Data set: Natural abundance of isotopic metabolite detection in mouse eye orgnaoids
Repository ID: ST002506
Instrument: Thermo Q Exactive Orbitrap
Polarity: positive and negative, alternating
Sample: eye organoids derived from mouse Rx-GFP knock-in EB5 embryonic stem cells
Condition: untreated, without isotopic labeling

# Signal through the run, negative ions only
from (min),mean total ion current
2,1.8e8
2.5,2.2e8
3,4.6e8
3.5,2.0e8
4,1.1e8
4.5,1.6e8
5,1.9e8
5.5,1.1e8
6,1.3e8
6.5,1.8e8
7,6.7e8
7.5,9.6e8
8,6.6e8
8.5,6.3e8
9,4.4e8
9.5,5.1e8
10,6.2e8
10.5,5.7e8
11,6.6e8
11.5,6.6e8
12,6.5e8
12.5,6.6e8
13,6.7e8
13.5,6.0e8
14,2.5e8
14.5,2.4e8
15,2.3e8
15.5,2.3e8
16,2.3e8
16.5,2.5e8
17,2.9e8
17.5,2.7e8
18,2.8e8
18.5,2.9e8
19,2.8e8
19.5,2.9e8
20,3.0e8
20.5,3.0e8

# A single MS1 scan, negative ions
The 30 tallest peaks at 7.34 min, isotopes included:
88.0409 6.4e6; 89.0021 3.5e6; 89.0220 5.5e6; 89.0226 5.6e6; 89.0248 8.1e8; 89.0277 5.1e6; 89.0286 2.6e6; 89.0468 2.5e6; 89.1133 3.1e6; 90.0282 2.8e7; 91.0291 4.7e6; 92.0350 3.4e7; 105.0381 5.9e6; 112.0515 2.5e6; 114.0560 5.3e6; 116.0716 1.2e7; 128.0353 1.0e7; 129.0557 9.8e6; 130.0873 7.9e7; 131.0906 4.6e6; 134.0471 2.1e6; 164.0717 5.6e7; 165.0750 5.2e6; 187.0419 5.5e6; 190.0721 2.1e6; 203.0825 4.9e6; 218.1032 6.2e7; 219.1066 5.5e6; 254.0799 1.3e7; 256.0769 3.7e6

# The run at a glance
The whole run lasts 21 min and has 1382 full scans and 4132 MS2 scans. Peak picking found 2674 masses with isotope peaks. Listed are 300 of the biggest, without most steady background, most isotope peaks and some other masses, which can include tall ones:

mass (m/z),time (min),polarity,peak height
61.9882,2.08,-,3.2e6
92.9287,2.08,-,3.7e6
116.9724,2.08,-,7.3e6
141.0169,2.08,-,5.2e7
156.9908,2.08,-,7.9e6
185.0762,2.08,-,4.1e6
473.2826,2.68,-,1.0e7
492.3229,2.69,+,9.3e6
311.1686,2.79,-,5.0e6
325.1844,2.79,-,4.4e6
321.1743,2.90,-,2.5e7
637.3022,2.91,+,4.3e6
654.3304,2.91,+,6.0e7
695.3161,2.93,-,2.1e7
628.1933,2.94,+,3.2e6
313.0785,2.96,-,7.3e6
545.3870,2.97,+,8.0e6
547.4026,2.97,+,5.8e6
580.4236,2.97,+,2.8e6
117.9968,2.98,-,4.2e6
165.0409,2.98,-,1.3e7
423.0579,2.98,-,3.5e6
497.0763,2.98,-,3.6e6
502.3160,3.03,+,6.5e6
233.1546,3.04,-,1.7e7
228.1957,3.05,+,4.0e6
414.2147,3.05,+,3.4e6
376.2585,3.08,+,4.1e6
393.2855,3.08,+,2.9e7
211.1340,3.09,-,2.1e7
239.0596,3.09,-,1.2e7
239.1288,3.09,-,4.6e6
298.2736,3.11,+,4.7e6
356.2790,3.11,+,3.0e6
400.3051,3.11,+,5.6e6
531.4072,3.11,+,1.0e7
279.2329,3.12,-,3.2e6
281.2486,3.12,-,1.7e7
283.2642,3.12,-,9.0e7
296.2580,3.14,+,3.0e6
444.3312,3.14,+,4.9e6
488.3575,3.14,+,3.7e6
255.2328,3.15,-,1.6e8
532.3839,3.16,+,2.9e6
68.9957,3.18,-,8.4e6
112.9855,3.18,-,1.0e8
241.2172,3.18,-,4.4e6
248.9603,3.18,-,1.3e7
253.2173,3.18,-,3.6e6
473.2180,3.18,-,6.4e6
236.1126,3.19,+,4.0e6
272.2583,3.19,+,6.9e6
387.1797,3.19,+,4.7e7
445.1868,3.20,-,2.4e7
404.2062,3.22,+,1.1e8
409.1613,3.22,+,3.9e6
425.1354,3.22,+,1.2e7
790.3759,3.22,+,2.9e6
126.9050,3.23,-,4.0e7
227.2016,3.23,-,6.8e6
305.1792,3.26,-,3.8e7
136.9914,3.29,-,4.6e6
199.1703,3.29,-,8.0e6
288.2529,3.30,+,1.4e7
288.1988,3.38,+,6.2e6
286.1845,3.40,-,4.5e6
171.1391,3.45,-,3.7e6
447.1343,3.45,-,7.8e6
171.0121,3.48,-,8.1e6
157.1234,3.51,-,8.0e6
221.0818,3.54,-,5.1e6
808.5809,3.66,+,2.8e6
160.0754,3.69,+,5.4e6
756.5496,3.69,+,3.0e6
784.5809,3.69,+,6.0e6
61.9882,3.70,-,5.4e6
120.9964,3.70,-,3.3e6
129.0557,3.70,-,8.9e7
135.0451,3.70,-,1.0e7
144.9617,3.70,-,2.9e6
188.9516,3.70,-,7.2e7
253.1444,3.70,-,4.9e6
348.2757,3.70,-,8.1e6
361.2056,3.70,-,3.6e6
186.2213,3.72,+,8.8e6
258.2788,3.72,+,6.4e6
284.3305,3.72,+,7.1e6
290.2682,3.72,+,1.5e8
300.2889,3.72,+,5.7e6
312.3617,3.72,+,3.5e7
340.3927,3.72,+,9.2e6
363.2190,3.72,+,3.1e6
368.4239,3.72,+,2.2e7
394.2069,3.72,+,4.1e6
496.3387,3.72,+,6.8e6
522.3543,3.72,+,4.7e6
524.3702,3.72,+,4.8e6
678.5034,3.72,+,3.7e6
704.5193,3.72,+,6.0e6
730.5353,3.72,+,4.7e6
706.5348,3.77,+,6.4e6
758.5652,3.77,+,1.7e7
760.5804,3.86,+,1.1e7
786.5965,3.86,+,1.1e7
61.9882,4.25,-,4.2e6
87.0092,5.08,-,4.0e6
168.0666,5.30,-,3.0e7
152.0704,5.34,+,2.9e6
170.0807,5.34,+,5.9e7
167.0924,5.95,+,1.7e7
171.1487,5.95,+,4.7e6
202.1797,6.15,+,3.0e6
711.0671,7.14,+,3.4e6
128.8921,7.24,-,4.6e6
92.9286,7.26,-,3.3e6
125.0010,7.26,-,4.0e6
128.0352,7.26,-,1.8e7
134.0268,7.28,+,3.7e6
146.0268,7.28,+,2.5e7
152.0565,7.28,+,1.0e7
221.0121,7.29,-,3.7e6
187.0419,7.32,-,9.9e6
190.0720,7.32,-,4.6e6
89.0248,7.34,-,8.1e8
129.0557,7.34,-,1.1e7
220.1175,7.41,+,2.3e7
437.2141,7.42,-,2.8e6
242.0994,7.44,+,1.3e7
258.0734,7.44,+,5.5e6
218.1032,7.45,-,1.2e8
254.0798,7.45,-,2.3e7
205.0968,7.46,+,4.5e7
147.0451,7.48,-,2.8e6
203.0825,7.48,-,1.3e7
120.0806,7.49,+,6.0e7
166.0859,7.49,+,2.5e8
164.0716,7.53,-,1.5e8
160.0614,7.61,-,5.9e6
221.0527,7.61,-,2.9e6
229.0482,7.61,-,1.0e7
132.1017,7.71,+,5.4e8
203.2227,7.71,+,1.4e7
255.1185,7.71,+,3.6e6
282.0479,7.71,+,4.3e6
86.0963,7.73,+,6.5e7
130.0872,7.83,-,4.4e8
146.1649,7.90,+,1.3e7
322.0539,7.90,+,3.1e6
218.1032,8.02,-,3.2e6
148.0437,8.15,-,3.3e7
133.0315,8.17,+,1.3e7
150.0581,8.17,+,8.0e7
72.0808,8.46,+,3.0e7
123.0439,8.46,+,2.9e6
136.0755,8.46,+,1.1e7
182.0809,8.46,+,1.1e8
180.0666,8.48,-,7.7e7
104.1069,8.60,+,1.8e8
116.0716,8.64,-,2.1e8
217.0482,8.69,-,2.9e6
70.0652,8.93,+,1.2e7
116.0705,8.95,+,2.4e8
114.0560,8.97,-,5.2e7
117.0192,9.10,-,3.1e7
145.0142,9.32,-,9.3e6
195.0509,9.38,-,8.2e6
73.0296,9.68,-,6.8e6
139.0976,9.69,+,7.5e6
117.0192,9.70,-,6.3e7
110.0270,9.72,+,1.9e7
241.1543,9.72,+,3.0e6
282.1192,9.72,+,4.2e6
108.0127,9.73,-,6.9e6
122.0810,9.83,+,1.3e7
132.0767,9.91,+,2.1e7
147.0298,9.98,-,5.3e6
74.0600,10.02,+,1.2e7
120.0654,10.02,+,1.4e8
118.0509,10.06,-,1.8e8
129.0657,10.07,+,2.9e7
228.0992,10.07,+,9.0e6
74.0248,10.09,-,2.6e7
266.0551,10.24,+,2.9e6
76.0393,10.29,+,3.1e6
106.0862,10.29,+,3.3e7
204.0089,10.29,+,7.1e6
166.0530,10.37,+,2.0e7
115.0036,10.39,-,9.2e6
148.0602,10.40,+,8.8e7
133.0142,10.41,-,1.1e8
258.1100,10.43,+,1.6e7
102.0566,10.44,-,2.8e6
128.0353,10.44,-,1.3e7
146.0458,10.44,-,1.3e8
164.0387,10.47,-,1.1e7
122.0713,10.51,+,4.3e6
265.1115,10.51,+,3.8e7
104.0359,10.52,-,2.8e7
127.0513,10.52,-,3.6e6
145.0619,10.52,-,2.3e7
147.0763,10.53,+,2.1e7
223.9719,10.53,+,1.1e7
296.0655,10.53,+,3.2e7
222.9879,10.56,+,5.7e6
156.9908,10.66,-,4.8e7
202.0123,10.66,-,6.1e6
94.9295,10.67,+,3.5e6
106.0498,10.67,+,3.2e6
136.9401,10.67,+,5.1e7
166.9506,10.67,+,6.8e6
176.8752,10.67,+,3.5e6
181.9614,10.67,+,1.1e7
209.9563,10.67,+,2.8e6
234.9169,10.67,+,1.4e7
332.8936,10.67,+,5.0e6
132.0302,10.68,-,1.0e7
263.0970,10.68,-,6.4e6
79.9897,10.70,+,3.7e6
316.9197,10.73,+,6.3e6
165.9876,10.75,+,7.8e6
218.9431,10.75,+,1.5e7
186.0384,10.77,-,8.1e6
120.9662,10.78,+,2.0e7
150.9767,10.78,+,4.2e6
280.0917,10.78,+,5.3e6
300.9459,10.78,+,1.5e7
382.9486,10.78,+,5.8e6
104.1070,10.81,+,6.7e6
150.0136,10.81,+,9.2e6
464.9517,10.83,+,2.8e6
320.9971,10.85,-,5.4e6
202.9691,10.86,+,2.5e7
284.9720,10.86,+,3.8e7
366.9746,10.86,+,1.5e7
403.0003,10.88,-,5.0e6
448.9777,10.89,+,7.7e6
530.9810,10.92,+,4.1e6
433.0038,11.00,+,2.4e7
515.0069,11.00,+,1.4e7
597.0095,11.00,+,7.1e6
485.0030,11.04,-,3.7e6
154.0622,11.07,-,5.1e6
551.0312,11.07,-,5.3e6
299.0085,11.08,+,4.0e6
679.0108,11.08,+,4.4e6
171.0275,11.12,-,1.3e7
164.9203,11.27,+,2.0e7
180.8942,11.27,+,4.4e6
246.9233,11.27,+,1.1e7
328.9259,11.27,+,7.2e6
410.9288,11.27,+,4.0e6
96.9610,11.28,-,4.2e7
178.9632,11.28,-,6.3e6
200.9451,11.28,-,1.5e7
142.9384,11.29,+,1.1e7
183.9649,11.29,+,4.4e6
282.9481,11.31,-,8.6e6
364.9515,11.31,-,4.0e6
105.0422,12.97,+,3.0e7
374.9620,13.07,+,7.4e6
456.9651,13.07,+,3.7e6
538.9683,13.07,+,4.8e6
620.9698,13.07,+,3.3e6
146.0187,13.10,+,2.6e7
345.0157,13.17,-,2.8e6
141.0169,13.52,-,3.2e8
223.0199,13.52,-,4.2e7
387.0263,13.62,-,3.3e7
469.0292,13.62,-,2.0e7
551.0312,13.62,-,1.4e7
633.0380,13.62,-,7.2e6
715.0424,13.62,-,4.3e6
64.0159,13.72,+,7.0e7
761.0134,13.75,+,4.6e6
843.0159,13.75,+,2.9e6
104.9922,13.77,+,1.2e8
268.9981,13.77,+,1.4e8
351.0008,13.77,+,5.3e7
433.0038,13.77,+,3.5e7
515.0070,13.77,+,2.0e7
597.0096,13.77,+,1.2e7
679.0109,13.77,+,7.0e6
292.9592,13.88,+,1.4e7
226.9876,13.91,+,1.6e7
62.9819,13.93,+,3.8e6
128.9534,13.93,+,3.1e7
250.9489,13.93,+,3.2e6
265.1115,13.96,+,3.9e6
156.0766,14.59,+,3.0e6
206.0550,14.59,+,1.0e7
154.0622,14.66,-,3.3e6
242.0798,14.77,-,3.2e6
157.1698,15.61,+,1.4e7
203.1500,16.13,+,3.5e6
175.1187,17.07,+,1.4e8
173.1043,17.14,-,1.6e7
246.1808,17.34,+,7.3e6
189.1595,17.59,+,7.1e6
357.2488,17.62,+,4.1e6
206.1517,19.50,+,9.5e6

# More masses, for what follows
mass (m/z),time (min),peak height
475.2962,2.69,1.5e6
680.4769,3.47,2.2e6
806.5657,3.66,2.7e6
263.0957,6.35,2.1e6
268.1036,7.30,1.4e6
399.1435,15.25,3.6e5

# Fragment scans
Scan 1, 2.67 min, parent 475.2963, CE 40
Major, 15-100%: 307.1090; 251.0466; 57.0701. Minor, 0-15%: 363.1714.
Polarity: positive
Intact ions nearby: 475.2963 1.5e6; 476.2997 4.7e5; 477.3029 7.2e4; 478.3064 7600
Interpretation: [M+H]+ of C28H43O4P; best candidate, uncertain: bis(2,4-ditert-butylphenyl) hydrogen phosphate, CC(C)(C)c1ccc(OP(=O)(O)Oc2ccc(C(C)(C)C)cc2C(C)(C)C)c(C(C)(C)C)c1. Likely class: Organic phosphoric acids and derivatives.
Chance of each structure for C28H43O4P [M+H]+:
  52% bis(2,4-ditert-butylphenyl) hydrogen phosphate, CC(C)(C)c1ccc(OP(=O)(O)Oc2ccc(C(C)(C)C)cc2C(C)(C)C)c(C(C)(C)C)c1
  48% something else
Peak assignments:
  363.1714 C20H28O4P+
  307.1090 C16H20O4P+
  251.0466 C12H12O4P+
  57.0701 C4H9+

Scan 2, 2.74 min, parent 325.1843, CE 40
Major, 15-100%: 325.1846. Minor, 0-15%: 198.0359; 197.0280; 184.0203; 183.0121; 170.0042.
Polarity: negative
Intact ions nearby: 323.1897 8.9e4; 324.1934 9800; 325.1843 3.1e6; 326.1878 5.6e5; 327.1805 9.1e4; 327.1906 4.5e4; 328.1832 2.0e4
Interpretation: [M-H]- of C18H30O3S; a weak lead is 4-dodecan-6-ylbenzenesulfonic acid, CCCCCCC(CCCCC)c1ccc(S(=O)(=O)O)cc1 or something close to it.
Peak assignments:
  325.1846 C18H29O3S- precursor
  197.0280 C9H9O3S-
  184.0203 C8H8O3S-•
  183.0121 C8H7O3S-

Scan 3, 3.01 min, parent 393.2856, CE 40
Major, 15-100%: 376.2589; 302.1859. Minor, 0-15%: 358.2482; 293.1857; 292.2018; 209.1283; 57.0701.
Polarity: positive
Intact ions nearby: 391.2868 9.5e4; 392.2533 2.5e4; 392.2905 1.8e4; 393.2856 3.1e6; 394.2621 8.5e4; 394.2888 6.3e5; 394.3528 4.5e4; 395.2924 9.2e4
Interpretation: [M+NH4]+ of C21H33N3O3; best candidate, uncertain: CC(C)(C)C(=O)Nc1cc(NC(=O)C(C)(C)C)cc(NC(=O)C(C)(C)C)c1.
Chance of each structure for C21H33N3O3 [M+NH4]+:
  65% CC(C)(C)C(=O)Nc1cc(NC(=O)C(C)(C)C)cc(NC(=O)C(C)(C)C)c1
  5% N-[3,5-bis(2-methylbutanoylamino)phenyl]-2-methylbutanamide, CCC(C)C(=O)Nc1cc(NC(=O)C(C)CC)cc(NC(=O)C(C)CC)c1
  30% something else
Peak assignments:
  376.2589 C21H34N3O3+
  293.1857 C16H25N2O3+
  292.2018 C16H26N3O2+
  209.1283 C11H17N2O2+
  57.0701 C4H9+

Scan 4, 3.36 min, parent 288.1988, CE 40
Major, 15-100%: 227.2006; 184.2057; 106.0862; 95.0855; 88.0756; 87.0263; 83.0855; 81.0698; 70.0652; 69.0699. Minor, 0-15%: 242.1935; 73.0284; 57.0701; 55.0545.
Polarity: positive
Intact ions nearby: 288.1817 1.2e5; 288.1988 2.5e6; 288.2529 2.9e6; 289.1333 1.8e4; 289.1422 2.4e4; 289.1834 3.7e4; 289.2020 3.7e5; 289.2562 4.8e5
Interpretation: [M+H]+ of C15H29NO2S; a weak lead is 2-undecyl-1,3-thiazolidine-4-carboxylic Acid, CCCCCCCCCCCC1NC(C(=O)O)CS1 or something close to it. This scan alone may not settle the call. The spectrum may be mixed.
Peak assignments:
  242.1935 C14H28NS+
  227.2006 C14H27O2+
  184.2057 C12H26N+
  106.0862 C4H12NO2+
  95.0855 C7H11+
  88.0756 C4H10NO+
  87.0263 C4H7S+
  83.0855 C6H11+
  81.0698 C6H9+
  73.0284 C3H5O2+
  70.0652 C4H8N+
  69.0699 C5H9+
  57.0701 C4H9+
  55.0545 C4H7+

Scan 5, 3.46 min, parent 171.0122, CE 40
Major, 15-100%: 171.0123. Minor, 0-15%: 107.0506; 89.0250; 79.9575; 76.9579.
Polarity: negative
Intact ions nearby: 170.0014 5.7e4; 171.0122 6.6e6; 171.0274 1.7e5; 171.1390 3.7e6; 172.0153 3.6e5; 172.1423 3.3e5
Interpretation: [M-H]- of C7H8O3S; best candidate, uncertain: p-Toluenesulfonic acid, Cc1ccc(S(=O)(=O)O)cc1. Likely class: Benzene and substituted derivatives.
Chance of each structure for C7H8O3S [M-H]-:
  52% p-Toluenesulfonic acid, Cc1ccc(S(=O)(=O)O)cc1
  23% 2-Methylbenzenesulfonic acid, Cc1ccccc1S(=O)(=O)O
  7% 3-methylbenzenesulfonic acid, Cc1cccc(S(=O)(=O)O)c1
  3% cyclohepta-1,3,6-triene-1-sulfonic acid, O=S(=O)(O)C1=CC=CCC=C1
  15% something else
Peak assignments:
  171.0123 C7H7O3S- precursor
  107.0506 C7H7O-
  89.0250 C3H5O3-

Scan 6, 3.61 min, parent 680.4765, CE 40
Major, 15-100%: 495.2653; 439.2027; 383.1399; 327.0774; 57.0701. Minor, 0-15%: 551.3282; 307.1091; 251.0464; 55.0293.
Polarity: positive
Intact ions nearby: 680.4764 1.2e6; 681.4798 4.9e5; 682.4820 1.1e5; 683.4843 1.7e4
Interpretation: Likely Tris(2,4-di-tert-butylphenyl)phosphate, CC(C)(C)c1ccc(OP(=O)(Oc2ccc(C(C)(C)C)cc2C(C)(C)C)Oc2ccc(C(C)(C)C)cc2C(C)(C)C)c(C(C)(C)C)c1 (C42H63O4P, [M+NH4]+).
Chance of each structure for C42H63O4P [M+NH4]+:
  78% Tris(2,4-di-tert-butylphenyl)phosphate, CC(C)(C)c1ccc(OP(=O)(Oc2ccc(C(C)(C)C)cc2C(C)(C)C)Oc2ccc(C(C)(C)C)cc2C(C)(C)C)c(C(C)(C)C)c1
  22% something else
Peak assignments:
  495.2653 C30H40O4P+
  439.2027 C26H32O4P+
  383.1399 C22H24O4P+
  327.0774 C18H16O4P+
  57.0701 C4H9+ from *C(C)(C)C

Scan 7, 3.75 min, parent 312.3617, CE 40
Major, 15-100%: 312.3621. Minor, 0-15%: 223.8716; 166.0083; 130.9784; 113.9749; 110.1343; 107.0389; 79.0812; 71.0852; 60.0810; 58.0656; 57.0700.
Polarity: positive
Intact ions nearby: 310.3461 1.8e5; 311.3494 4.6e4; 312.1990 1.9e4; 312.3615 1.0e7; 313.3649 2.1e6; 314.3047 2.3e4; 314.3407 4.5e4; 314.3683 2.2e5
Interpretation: [M]+ of C21H46N; probably trimethyl(octadecyl)azanium, CCCCCCCCCCCCCCCCCC[N+](C)(C)C or a near isomer.
Peak assignments:
  312.3621 C21H46N+ precursor
  71.0852 C5H11+
  60.0810 C3H10N+
  58.0656 C3H8N+
  57.0700 C4H9+

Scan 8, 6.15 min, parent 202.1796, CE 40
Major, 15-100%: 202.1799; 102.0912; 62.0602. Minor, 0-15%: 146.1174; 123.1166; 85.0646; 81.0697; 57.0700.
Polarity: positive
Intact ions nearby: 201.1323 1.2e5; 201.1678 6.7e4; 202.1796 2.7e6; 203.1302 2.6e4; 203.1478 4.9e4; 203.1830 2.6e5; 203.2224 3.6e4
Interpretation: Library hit: 4-Hydroxy-1-(2-hydroxyethyl)-2,2,6,6-tetramethylpiperidine; C11H23NO2; [M+H]+; CC1(C)CC(O)CC(C)(C)N1CCO.
Peak assignments:
  202.1799 C11H24NO2+ precursor
  146.1174 C7H16NO2+
  123.1166 C9H15+
  102.0912 C5H12NO+
  85.0646 C5H9O+
  81.0697 C6H9+
  62.0602 C2H8NO+

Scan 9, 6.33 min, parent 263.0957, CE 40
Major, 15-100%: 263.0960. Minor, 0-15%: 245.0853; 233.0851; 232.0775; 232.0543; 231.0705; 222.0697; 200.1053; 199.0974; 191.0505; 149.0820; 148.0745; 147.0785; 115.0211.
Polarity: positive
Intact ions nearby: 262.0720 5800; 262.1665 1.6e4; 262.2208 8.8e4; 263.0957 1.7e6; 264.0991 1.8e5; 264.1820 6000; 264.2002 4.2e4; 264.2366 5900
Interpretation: Best structure, with high confidence: Thiochrome, CC1=C(CCO)SC2=Nc3nc(C)ncc3CN21 (C12H14N4OS, [M+H]+).
Chance of each structure for C12H14N4OS [M+H]+:
  95% Thiochrome, CC1=C(CCO)SC2=Nc3nc(C)ncc3CN21
  5% something else
Peak assignments:
  263.0960 C12H15N4OS+ precursor
  245.0853 C12H13N4S+
  233.0851 C11H13N4S+
  232.0775 C11H12N4S+•
  231.0705 C11H11N4S+
  222.0697 C10H12N3OS+
  199.0974 C11H11N4+
  149.0820 C7H9N4+
  115.0211 C5H7OS+

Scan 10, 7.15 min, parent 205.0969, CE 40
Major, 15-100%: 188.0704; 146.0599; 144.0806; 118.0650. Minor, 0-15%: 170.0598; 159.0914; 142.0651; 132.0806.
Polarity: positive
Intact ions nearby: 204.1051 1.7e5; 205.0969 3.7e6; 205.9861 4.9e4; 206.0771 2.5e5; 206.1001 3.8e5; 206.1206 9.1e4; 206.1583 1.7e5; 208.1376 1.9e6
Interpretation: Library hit: Tryptophan; C11H12N2O2; [M+H]+; NC(Cc1c[nH]c2ccccc12)C(=O)O.
Peak assignments:
  188.0704 C11H10NO2+
  170.0598 C11H8NO+
  159.0914 C10H11N2+ tryptophan immonium
  146.0599 C9H8NO+
  144.0806 C10H10N+
  142.0651 C10H8N+
  132.0806 C9H10N+ from *Cc1c[nH]c2ccccc12
  118.0650 C8H8N+ from *c1c[nH]c2ccccc12

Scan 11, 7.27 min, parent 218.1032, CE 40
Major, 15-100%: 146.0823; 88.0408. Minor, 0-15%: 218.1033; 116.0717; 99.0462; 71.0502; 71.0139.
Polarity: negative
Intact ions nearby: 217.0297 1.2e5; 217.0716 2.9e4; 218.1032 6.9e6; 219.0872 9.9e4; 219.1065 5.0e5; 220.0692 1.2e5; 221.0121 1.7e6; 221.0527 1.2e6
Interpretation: pantothenic acid, C9H17NO5, [M-H]-, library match (level 2). SMILES CC(C)(CO)C(O)C(=O)NCCC(=O)O.
Peak assignments:
  218.1033 C9H16NO5- precursor
  146.0823 C6H12NO3- from *NC(=O)C(O)C(C)(C)CO
  116.0717 C5H10NO2-
  88.0408 C3H6NO2-
  71.0502 C4H7O- from *C(C)(C)CO
  71.0139 C3H3O2-

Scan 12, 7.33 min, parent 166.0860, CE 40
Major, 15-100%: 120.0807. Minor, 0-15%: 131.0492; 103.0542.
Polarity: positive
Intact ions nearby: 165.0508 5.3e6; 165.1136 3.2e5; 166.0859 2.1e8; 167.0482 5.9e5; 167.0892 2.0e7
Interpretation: Neutral formula C9H11NO2 ([M+H]+); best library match Phenylalanine, SMILES C(N)(Cc1ccccc1)C(=O)O.
Peak assignments:
  131.0492 C9H7O+
  120.0807 C8H10N+
  103.0542 C8H7+

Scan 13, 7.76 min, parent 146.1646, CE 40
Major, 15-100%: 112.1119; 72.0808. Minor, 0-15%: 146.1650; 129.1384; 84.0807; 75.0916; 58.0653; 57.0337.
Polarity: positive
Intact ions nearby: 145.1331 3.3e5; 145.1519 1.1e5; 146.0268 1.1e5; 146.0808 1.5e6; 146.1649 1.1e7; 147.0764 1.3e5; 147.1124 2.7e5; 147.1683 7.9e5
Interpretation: [M+H]+, C7H19N3, NCCCCNCCCN, spermidine [level 2].
Peak assignments:
  146.1650 C7H20N3+ precursor
  129.1384 C7H17N2+
  75.0916 C3H11N2+
  72.0808 C4H10N+ from *CCCCN
  58.0653 C3H8N+

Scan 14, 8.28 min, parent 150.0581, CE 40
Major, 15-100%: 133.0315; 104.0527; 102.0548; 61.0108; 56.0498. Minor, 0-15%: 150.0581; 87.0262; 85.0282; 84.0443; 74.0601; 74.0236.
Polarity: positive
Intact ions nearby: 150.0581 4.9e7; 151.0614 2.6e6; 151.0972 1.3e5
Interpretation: [M+H]+, C5H11NO2S, CSCCC(N)C(=O)O, Methionine [level 2].
Peak assignments:
  150.0581 C5H12NO2S+ precursor
  133.0315 C5H9O2S+
  104.0527 C4H10NS+
  102.0548 C4H8NO2+
  87.0262 C4H7S+
  85.0282 C4H5O2+
  84.0443 C4H6NO+
  74.0601 C3H8NO+
  74.0236 C2H4NO2+
  61.0108 C2H5S+
  56.0498 C3H6N+

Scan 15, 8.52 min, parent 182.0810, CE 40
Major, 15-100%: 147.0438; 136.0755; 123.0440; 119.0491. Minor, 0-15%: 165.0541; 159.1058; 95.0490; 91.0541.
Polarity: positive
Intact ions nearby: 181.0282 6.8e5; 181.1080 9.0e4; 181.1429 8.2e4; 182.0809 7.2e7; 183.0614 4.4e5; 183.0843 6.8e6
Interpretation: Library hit: Tyrosine; C9H11NO3; [M+H]+; NC(Cc1ccc(O)cc1)C(=O)O.
Peak assignments:
  165.0541 C9H9O3+
  147.0438 C9H7O2+
  136.0755 C8H10NO+
  123.0440 C7H7O2+
  119.0491 C8H7O+
  95.0490 C6H7O+
  91.0541 C7H7+

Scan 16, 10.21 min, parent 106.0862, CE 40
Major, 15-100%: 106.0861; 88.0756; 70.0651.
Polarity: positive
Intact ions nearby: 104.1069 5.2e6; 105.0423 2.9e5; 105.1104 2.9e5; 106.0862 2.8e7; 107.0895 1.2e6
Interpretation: Likely Diethanolamine, OCCNCCO (C4H11NO2, [M+H]+).
Chance of each structure for C4H11NO2 [M+H]+:
  87% Diethanolamine, OCCNCCO
  13% something else
Peak assignments:
  106.0861 C4H12NO2+ precursor
  88.0756 C4H10NO+
  70.0651 C4H8N+

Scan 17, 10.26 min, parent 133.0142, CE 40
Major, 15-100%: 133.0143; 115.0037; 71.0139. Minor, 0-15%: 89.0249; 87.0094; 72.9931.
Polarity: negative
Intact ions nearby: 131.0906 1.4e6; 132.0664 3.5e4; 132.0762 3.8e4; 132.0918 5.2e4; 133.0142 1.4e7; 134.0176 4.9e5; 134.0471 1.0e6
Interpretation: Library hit: Malic acid; C4H6O5; [M-H]-; O=C(O)CC(O)C(=O)O.
Peak assignments:
  133.0143 C4H5O5- precursor
  115.0037 C4H3O4-
  89.0249 C3H5O3-
  87.0094 C3H3O3-
  72.9931 C2HO3-
  71.0139 C3H3O2-

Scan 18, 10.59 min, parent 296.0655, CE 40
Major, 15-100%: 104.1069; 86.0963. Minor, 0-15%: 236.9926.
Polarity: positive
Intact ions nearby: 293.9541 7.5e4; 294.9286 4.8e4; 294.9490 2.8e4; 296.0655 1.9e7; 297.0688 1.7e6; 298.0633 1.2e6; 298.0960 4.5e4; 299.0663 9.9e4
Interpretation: Best structure, with high confidence: Glycero-3-phosphocholine, C[N+](C)(C)CCOP(=O)([O-])OCC(O)CO (C8H20NO6P, [M+K]+).
Chance of each structure for C8H20NO6P [M+K]+:
  94% Glycero-3-phosphocholine, C[N+](C)(C)CCOP(=O)([O-])OCC(O)CO
  6% something else
Peak assignments:
  104.1069 C5H14NO+ choline
  86.0963 C5H12N+

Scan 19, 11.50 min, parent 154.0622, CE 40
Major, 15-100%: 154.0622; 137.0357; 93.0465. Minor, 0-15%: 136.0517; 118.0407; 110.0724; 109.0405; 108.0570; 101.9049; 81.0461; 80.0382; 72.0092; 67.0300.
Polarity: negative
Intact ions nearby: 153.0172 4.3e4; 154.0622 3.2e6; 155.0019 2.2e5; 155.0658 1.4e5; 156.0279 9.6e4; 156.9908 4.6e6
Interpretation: [M-H]-, C6H9N3O2, NC(Cc1cnc[nH]1)C(=O)O, histidine [level 2].
Peak assignments:
  154.0622 C6H8N3O2- precursor
  137.0357 C6H5N2O2-
  136.0517 C6H6N3O-
  118.0407 C6H4N3-
  110.0724 C5H8N3-
  109.0405 C5H5N2O-
  108.0570 C5H6N3-
  93.0465 C5H5N2-
  81.0461 C4H5N2- from *Cc1cnc[nH]1
  80.0382 C4H4N2-•
  72.0092 C2H2NO2-
  67.0300 C3H3N2-

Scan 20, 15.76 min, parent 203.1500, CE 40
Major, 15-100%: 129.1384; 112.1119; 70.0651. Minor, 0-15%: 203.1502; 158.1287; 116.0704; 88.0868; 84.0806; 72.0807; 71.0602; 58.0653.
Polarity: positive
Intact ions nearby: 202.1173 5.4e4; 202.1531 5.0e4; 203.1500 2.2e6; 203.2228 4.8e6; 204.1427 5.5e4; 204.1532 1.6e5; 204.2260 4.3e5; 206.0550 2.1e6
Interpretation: [M+H]+ of C8H18N4O2; best candidate, uncertain: Symmetric dimethylarginine, CN=C(NC)NCCCC(N)C(=O)O. The spectrum may be mixed.
Chance of each structure for C8H18N4O2 [M+H]+:
  51% Symmetric dimethylarginine, CN=C(NC)NCCCC(N)C(=O)O
  4% C[N+](C)=C(N)NCCCC(N)C(=O)[O-]
  45% something else
Peak assignments:
  203.1502 C8H19N4O2+ precursor
  158.1287 C7H16N3O+
  129.1384 C7H17N2+
  116.0704 C5H10NO2+
  112.1119 C7H14N+
  88.0868 C3H10N3+
  84.0806 C5H10N+
  72.0807 C4H10N+
  71.0602 C3H7N2+
  70.0651 C4H8N+
  58.0653 C3H8N+

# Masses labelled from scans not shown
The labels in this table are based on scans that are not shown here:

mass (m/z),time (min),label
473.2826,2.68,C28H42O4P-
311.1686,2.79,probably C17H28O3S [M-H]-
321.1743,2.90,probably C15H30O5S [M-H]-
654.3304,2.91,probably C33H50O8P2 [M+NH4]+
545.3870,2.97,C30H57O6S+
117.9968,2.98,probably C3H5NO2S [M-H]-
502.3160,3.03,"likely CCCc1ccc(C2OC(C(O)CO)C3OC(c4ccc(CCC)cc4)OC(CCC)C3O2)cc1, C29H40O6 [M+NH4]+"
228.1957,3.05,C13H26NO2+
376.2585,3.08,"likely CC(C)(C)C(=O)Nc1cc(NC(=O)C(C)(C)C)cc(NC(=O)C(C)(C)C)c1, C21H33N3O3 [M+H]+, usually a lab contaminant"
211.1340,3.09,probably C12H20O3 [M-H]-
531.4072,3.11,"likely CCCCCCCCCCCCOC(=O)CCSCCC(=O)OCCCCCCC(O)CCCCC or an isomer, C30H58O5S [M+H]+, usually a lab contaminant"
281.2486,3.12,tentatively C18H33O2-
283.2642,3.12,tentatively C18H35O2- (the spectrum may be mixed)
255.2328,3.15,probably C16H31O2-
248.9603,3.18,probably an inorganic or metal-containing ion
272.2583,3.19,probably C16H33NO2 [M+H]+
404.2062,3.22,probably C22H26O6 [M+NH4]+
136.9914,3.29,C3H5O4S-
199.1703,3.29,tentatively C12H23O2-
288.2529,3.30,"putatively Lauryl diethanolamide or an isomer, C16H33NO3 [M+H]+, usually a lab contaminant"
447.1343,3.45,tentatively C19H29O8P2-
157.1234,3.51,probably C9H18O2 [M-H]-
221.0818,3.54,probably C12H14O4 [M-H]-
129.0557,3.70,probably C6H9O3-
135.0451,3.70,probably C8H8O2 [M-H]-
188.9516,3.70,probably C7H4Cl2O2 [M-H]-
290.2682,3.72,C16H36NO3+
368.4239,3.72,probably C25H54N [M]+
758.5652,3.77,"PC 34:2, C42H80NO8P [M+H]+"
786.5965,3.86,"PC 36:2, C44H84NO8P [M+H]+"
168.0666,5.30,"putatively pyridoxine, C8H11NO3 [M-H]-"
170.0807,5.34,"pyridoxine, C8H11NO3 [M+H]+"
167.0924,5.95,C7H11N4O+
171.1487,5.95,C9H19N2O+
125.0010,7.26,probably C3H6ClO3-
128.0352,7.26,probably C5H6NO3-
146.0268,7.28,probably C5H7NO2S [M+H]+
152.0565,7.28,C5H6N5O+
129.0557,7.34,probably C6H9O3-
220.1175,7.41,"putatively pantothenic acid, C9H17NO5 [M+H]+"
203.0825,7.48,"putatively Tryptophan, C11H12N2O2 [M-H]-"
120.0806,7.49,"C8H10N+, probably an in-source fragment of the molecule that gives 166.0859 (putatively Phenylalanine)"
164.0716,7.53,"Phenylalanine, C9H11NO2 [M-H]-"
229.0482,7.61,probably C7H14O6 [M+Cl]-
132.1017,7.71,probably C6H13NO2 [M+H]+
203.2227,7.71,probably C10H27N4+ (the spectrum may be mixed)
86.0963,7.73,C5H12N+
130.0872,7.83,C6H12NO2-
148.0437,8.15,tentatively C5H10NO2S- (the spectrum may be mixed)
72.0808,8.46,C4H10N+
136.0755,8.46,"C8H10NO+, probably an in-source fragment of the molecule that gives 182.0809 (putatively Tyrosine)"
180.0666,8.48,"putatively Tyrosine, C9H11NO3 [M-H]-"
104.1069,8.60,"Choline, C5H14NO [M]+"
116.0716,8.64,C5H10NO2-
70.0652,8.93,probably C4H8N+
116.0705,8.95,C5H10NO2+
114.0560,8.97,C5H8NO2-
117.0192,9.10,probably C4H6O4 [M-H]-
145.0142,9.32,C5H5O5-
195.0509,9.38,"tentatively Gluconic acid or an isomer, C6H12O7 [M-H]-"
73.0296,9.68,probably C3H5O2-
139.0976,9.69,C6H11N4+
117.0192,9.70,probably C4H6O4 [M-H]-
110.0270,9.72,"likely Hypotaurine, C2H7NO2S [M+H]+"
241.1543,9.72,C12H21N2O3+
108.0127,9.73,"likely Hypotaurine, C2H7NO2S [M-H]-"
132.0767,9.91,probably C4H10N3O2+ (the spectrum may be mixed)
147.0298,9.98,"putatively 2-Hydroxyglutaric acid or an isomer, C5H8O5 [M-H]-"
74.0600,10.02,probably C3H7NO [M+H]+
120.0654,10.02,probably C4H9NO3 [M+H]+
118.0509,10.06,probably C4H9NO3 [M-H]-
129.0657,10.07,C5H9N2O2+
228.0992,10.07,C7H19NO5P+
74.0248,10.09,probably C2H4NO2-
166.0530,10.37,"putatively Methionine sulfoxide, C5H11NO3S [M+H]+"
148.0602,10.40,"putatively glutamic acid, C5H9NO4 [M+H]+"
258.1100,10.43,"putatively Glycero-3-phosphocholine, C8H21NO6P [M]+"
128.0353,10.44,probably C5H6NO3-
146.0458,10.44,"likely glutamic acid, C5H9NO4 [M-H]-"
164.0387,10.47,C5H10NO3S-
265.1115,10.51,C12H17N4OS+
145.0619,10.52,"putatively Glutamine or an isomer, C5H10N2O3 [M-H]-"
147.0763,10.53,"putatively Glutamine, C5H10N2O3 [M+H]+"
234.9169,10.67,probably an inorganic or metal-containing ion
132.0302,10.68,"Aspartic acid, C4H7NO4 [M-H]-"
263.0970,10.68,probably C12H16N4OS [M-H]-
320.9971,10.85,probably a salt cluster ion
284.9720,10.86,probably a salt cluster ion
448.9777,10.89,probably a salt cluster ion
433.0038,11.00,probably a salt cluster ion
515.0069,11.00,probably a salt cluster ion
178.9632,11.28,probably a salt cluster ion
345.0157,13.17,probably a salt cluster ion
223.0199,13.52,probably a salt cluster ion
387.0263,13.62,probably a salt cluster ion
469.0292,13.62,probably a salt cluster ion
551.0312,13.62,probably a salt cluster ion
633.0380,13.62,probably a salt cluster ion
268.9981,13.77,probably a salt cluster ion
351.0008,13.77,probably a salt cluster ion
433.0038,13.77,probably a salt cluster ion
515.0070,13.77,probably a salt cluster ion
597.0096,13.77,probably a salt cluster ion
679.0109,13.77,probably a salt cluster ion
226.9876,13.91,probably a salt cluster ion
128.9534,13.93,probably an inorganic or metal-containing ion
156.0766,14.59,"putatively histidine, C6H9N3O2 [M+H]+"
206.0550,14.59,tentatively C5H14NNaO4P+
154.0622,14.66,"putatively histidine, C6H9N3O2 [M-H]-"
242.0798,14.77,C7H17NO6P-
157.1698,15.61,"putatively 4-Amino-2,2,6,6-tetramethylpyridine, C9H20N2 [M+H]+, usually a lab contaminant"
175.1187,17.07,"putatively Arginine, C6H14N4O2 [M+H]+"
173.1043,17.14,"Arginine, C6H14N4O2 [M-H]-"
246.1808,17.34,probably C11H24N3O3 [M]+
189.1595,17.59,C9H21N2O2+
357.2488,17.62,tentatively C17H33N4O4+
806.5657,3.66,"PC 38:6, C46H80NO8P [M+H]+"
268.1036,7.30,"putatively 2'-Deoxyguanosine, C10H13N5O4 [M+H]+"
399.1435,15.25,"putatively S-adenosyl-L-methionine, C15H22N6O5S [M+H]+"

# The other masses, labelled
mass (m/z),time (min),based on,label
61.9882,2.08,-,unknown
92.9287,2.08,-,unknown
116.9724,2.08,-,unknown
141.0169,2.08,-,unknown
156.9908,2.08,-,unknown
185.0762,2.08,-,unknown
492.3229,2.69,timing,"probably [M+NH4]+ of the molecule that gives 475.2962 (C28H43O4P), usually a lab contaminant"
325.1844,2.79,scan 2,"tentatively 4-dodecan-6-ylbenzenesulfonic acid or an isomer, C18H30O3S [M-H]-, usually a lab contaminant"
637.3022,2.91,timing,probably [M+H]+ of the molecule that gives 654.3304 (C33H50O8P2)
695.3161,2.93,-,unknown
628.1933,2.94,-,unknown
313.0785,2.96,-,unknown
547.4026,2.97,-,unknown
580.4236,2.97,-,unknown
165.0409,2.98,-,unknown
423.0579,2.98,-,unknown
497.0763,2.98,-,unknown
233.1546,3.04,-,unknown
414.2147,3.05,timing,"probably [M+K]+ of the molecule that gives 376.2585 (C21H33N3O3), usually a lab contaminant"
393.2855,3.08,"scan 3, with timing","probably [M+NH4]+ of the molecule that gives 376.2585 (C21H33N3O3), usually a lab contaminant"
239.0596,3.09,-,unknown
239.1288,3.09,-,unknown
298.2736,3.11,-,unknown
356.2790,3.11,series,"likely a PEG-type polymer or detergent, in a series with steps of C2H4O"
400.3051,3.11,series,"likely a PEG-type polymer or detergent, in a series with steps of C2H4O"
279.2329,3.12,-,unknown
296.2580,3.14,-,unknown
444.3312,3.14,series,"likely a PEG-type polymer or detergent, in a series with steps of C2H4O"
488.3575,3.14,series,"likely a PEG-type polymer or detergent, in a series with steps of C2H4O"
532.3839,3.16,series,"likely a PEG-type polymer or detergent, in a series with steps of C2H4O"
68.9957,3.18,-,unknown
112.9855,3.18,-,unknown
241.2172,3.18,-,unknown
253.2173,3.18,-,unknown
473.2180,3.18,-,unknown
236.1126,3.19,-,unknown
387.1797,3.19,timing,probably [M+H]+ of the molecule that gives 404.2062 (C22H26O6)
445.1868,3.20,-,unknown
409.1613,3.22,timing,probably [M+Na]+ of the molecule that gives 404.2062 (C22H26O6)
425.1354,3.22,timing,probably [M+K]+ of the molecule that gives 404.2062 (C22H26O6)
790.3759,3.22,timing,probably [2M+NH4]+ of the molecule that gives 404.2062 (C22H26O6)
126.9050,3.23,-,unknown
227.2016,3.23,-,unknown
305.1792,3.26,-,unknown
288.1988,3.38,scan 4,"tentatively 2-undecyl-1,3-thiazolidine-4-carboxylic Acid or an isomer, C15H29NO2S [M+H]+ (the spectrum may be mixed)"
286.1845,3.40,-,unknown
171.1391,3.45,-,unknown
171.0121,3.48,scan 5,"tentatively p-Toluenesulfonic acid, C7H8O3S [M-H]-, usually a lab contaminant"
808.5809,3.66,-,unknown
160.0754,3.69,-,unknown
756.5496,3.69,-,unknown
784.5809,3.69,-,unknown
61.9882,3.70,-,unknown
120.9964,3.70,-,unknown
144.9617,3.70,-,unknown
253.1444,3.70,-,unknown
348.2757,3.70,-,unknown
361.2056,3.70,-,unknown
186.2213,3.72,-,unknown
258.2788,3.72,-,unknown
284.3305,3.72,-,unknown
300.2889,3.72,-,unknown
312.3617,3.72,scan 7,"likely trimethyl(octadecyl)azanium or an isomer, C21H46N [M]+, usually a lab contaminant"
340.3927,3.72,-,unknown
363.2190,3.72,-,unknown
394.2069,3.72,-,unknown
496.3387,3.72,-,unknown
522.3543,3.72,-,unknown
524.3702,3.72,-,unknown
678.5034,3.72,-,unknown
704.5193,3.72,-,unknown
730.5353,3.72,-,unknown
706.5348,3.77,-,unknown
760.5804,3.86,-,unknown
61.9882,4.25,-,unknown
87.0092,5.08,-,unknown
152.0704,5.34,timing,probably [M+H-H2O]+ of the molecule that gives 170.0807 (pyridoxine)
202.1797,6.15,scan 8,"putatively 4-Hydroxy-1-(2-hydroxyethyl)-2,2,6,6-tetramethylpiperidine, C11H23NO2 [M+H]+, usually a lab contaminant"
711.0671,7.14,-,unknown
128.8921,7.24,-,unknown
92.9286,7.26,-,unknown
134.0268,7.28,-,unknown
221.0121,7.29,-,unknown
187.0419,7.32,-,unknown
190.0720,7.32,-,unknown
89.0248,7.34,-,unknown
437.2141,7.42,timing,probably [2M-H]- of the molecule that gives 218.1032 (putatively pantothenic acid)
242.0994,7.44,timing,probably [M+Na]+ of the molecule that gives 220.1175 (putatively pantothenic acid)
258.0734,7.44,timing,probably [M+K]+ of the molecule that gives 220.1175 (putatively pantothenic acid)
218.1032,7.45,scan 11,"putatively pantothenic acid, C9H17NO5 [M-H]-"
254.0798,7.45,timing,probably [M+Cl]- of the molecule that gives 218.1032 (putatively pantothenic acid)
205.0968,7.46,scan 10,"putatively Tryptophan, C11H12N2O2 [M+H]+"
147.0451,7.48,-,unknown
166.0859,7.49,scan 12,"putatively Phenylalanine, C9H11NO2 [M+H]+"
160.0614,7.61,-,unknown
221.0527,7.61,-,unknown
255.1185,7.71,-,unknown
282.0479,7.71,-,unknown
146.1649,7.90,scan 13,"putatively spermidine, C7H19N3 [M+H]+"
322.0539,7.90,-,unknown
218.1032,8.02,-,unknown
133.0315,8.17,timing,probably [M+H-NH3]+ of the molecule that gives 150.0581 (putatively Methionine)
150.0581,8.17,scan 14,"putatively Methionine, C5H11NO2S [M+H]+"
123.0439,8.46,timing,probably an in-source fragment of the molecule that gives 182.0809 (putatively Tyrosine)
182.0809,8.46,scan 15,"putatively Tyrosine, C9H11NO3 [M+H]+"
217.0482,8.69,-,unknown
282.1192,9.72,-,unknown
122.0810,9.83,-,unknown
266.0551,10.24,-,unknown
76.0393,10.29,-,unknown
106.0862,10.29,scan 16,"likely Diethanolamine, C4H11NO2 [M+H]+, usually a lab contaminant"
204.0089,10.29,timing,probably [M+K]+ of the molecule that gives 166.0530 (putatively Methionine sulfoxide)
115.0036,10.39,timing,probably [M-H-H2O]- of the molecule that gives 133.0142 (putatively Malic acid)
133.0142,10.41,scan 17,"putatively Malic acid, C4H6O5 [M-H]-"
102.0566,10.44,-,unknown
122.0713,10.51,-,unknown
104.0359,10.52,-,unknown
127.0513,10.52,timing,probably [M-H-H2O]- of the molecule that gives 145.0619 (putatively Glutamine or an isomer)
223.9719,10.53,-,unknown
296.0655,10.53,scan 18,"Glycero-3-phosphocholine, C8H20NO6P [M+K]+"
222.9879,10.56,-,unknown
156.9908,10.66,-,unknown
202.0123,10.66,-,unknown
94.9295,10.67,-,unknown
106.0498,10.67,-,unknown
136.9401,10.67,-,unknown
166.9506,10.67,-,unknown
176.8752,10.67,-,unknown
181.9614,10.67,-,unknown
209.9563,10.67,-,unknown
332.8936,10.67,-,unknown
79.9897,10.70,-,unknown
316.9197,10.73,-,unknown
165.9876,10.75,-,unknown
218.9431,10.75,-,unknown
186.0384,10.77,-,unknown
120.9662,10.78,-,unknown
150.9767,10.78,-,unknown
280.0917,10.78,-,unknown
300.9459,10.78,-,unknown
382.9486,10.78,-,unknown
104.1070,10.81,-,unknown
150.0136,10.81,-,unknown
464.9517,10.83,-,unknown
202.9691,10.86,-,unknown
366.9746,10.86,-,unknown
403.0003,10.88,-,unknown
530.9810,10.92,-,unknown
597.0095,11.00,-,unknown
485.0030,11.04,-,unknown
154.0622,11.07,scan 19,"putatively histidine, C6H9N3O2 [M-H]-"
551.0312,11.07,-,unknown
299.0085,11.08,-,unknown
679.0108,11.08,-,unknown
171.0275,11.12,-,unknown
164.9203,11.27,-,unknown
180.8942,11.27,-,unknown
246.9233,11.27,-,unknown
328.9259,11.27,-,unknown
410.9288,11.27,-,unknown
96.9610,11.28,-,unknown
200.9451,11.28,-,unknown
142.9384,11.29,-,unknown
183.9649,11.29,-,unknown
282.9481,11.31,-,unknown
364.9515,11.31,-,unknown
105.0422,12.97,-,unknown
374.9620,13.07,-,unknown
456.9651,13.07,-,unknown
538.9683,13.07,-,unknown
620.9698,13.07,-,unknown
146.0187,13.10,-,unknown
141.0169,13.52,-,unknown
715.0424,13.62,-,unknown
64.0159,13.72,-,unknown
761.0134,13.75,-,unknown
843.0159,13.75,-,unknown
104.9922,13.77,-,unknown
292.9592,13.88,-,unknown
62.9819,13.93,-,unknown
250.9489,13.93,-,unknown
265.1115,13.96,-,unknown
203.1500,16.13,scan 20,"tentatively Symmetric dimethylarginine, C8H18N4O2 [M+H]+ (the spectrum may be mixed)"
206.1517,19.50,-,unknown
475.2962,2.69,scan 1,"tentatively bis(2,4-ditert-butylphenyl) hydrogen phosphate, C28H43O4P [M+H]+, usually a lab contaminant"
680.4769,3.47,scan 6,"likely Tris(2,4-di-tert-butylphenyl)phosphate, C42H63O4P [M+NH4]+, usually a lab contaminant"
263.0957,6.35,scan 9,"Thiochrome, C12H14N4OS [M+H]+"

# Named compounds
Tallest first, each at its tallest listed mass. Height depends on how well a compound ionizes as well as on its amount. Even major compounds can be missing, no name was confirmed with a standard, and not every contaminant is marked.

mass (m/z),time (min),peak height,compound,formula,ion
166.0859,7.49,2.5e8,putatively Phenylalanine,C9H11NO2,[M+H]+
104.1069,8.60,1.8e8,Choline,C5H14NO,[M]+
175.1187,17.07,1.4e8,putatively Arginine,C6H14N4O2,[M+H]+
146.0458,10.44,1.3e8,likely glutamic acid,C5H9NO4,[M-H]-
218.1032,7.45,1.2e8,putatively pantothenic acid,C9H17NO5,[M-H]-
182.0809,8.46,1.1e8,putatively Tyrosine,C9H11NO3,[M+H]+
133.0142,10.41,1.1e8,putatively Malic acid,C4H6O5,[M-H]-
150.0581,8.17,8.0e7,putatively Methionine,C5H11NO2S,[M+H]+
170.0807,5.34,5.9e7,pyridoxine,C8H11NO3,[M+H]+
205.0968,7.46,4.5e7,putatively Tryptophan,C11H12N2O2,[M+H]+
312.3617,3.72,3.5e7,"likely trimethyl(octadecyl)azanium or an isomer, usually a lab contaminant",C21H46N,[M]+
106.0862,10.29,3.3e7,"likely Diethanolamine, usually a lab contaminant",C4H11NO2,[M+H]+
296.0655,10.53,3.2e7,Glycero-3-phosphocholine,C8H20NO6P,[M+K]+
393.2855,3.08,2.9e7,"likely CC(C)(C)C(=O)Nc1cc(NC(=O)C(C)(C)C)cc(NC(=O)C(C)(C)C)c1, usually a lab contaminant",C21H33N3O3,probably [M+NH4]+
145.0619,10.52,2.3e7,putatively Glutamine or an isomer,C5H10N2O3,[M-H]-
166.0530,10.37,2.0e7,putatively Methionine sulfoxide,C5H11NO3S,[M+H]+
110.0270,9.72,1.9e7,likely Hypotaurine,C2H7NO2S,[M+H]+
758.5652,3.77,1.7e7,PC 34:2,C42H80NO8P,[M+H]+
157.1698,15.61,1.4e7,"putatively 4-Amino-2,2,6,6-tetramethylpyridine, usually a lab contaminant",C9H20N2,[M+H]+
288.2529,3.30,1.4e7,"putatively Lauryl diethanolamide or an isomer, usually a lab contaminant",C16H33NO3,[M+H]+
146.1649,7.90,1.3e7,putatively spermidine,C7H19N3,[M+H]+
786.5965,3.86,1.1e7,PC 36:2,C44H84NO8P,[M+H]+
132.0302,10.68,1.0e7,Aspartic acid,C4H7NO4,[M-H]-
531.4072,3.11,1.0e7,"likely CCCCCCCCCCCCOC(=O)CCSCCC(=O)OCCCCCCC(O)CCCCC or an isomer, usually a lab contaminant",C30H58O5S,[M+H]+
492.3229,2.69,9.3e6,"tentatively bis(2,4-ditert-butylphenyl) hydrogen phosphate, usually a lab contaminant",C28H43O4P,probably [M+NH4]+
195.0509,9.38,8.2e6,tentatively Gluconic acid or an isomer,C6H12O7,[M-H]-
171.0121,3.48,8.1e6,"tentatively p-Toluenesulfonic acid, usually a lab contaminant",C7H8O3S,[M-H]-
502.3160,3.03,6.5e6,likely CCCc1ccc(C2OC(C(O)CO)C3OC(c4ccc(CCC)cc4)OC(CCC)C3O2)cc1,C29H40O6,[M+NH4]+
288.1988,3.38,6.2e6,"tentatively 2-undecyl-1,3-thiazolidine-4-carboxylic Acid or an isomer (the spectrum may be mixed)",C15H29NO2S,[M+H]+
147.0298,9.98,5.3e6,putatively 2-Hydroxyglutaric acid or an isomer,C5H8O5,[M-H]-
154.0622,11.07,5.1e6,putatively histidine,C6H9N3O2,[M-H]-
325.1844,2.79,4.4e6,"tentatively 4-dodecan-6-ylbenzenesulfonic acid or an isomer, usually a lab contaminant",C18H30O3S,[M-H]-
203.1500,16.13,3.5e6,tentatively Symmetric dimethylarginine (the spectrum may be mixed),C8H18N4O2,[M+H]+
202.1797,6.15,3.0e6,"putatively 4-Hydroxy-1-(2-hydroxyethyl)-2,2,6,6-tetramethylpiperidine, usually a lab contaminant",C11H23NO2,[M+H]+
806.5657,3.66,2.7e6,PC 38:6,C46H80NO8P,[M+H]+
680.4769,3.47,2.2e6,"likely Tris(2,4-di-tert-butylphenyl)phosphate, usually a lab contaminant",C42H63O4P,[M+NH4]+
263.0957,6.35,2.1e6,Thiochrome,C12H14N4OS,[M+H]+
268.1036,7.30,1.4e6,putatively 2'-Deoxyguanosine,C10H13N5O4,[M+H]+
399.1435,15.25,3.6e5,putatively S-adenosyl-L-methionine,C15H22N6O5S,[M+H]+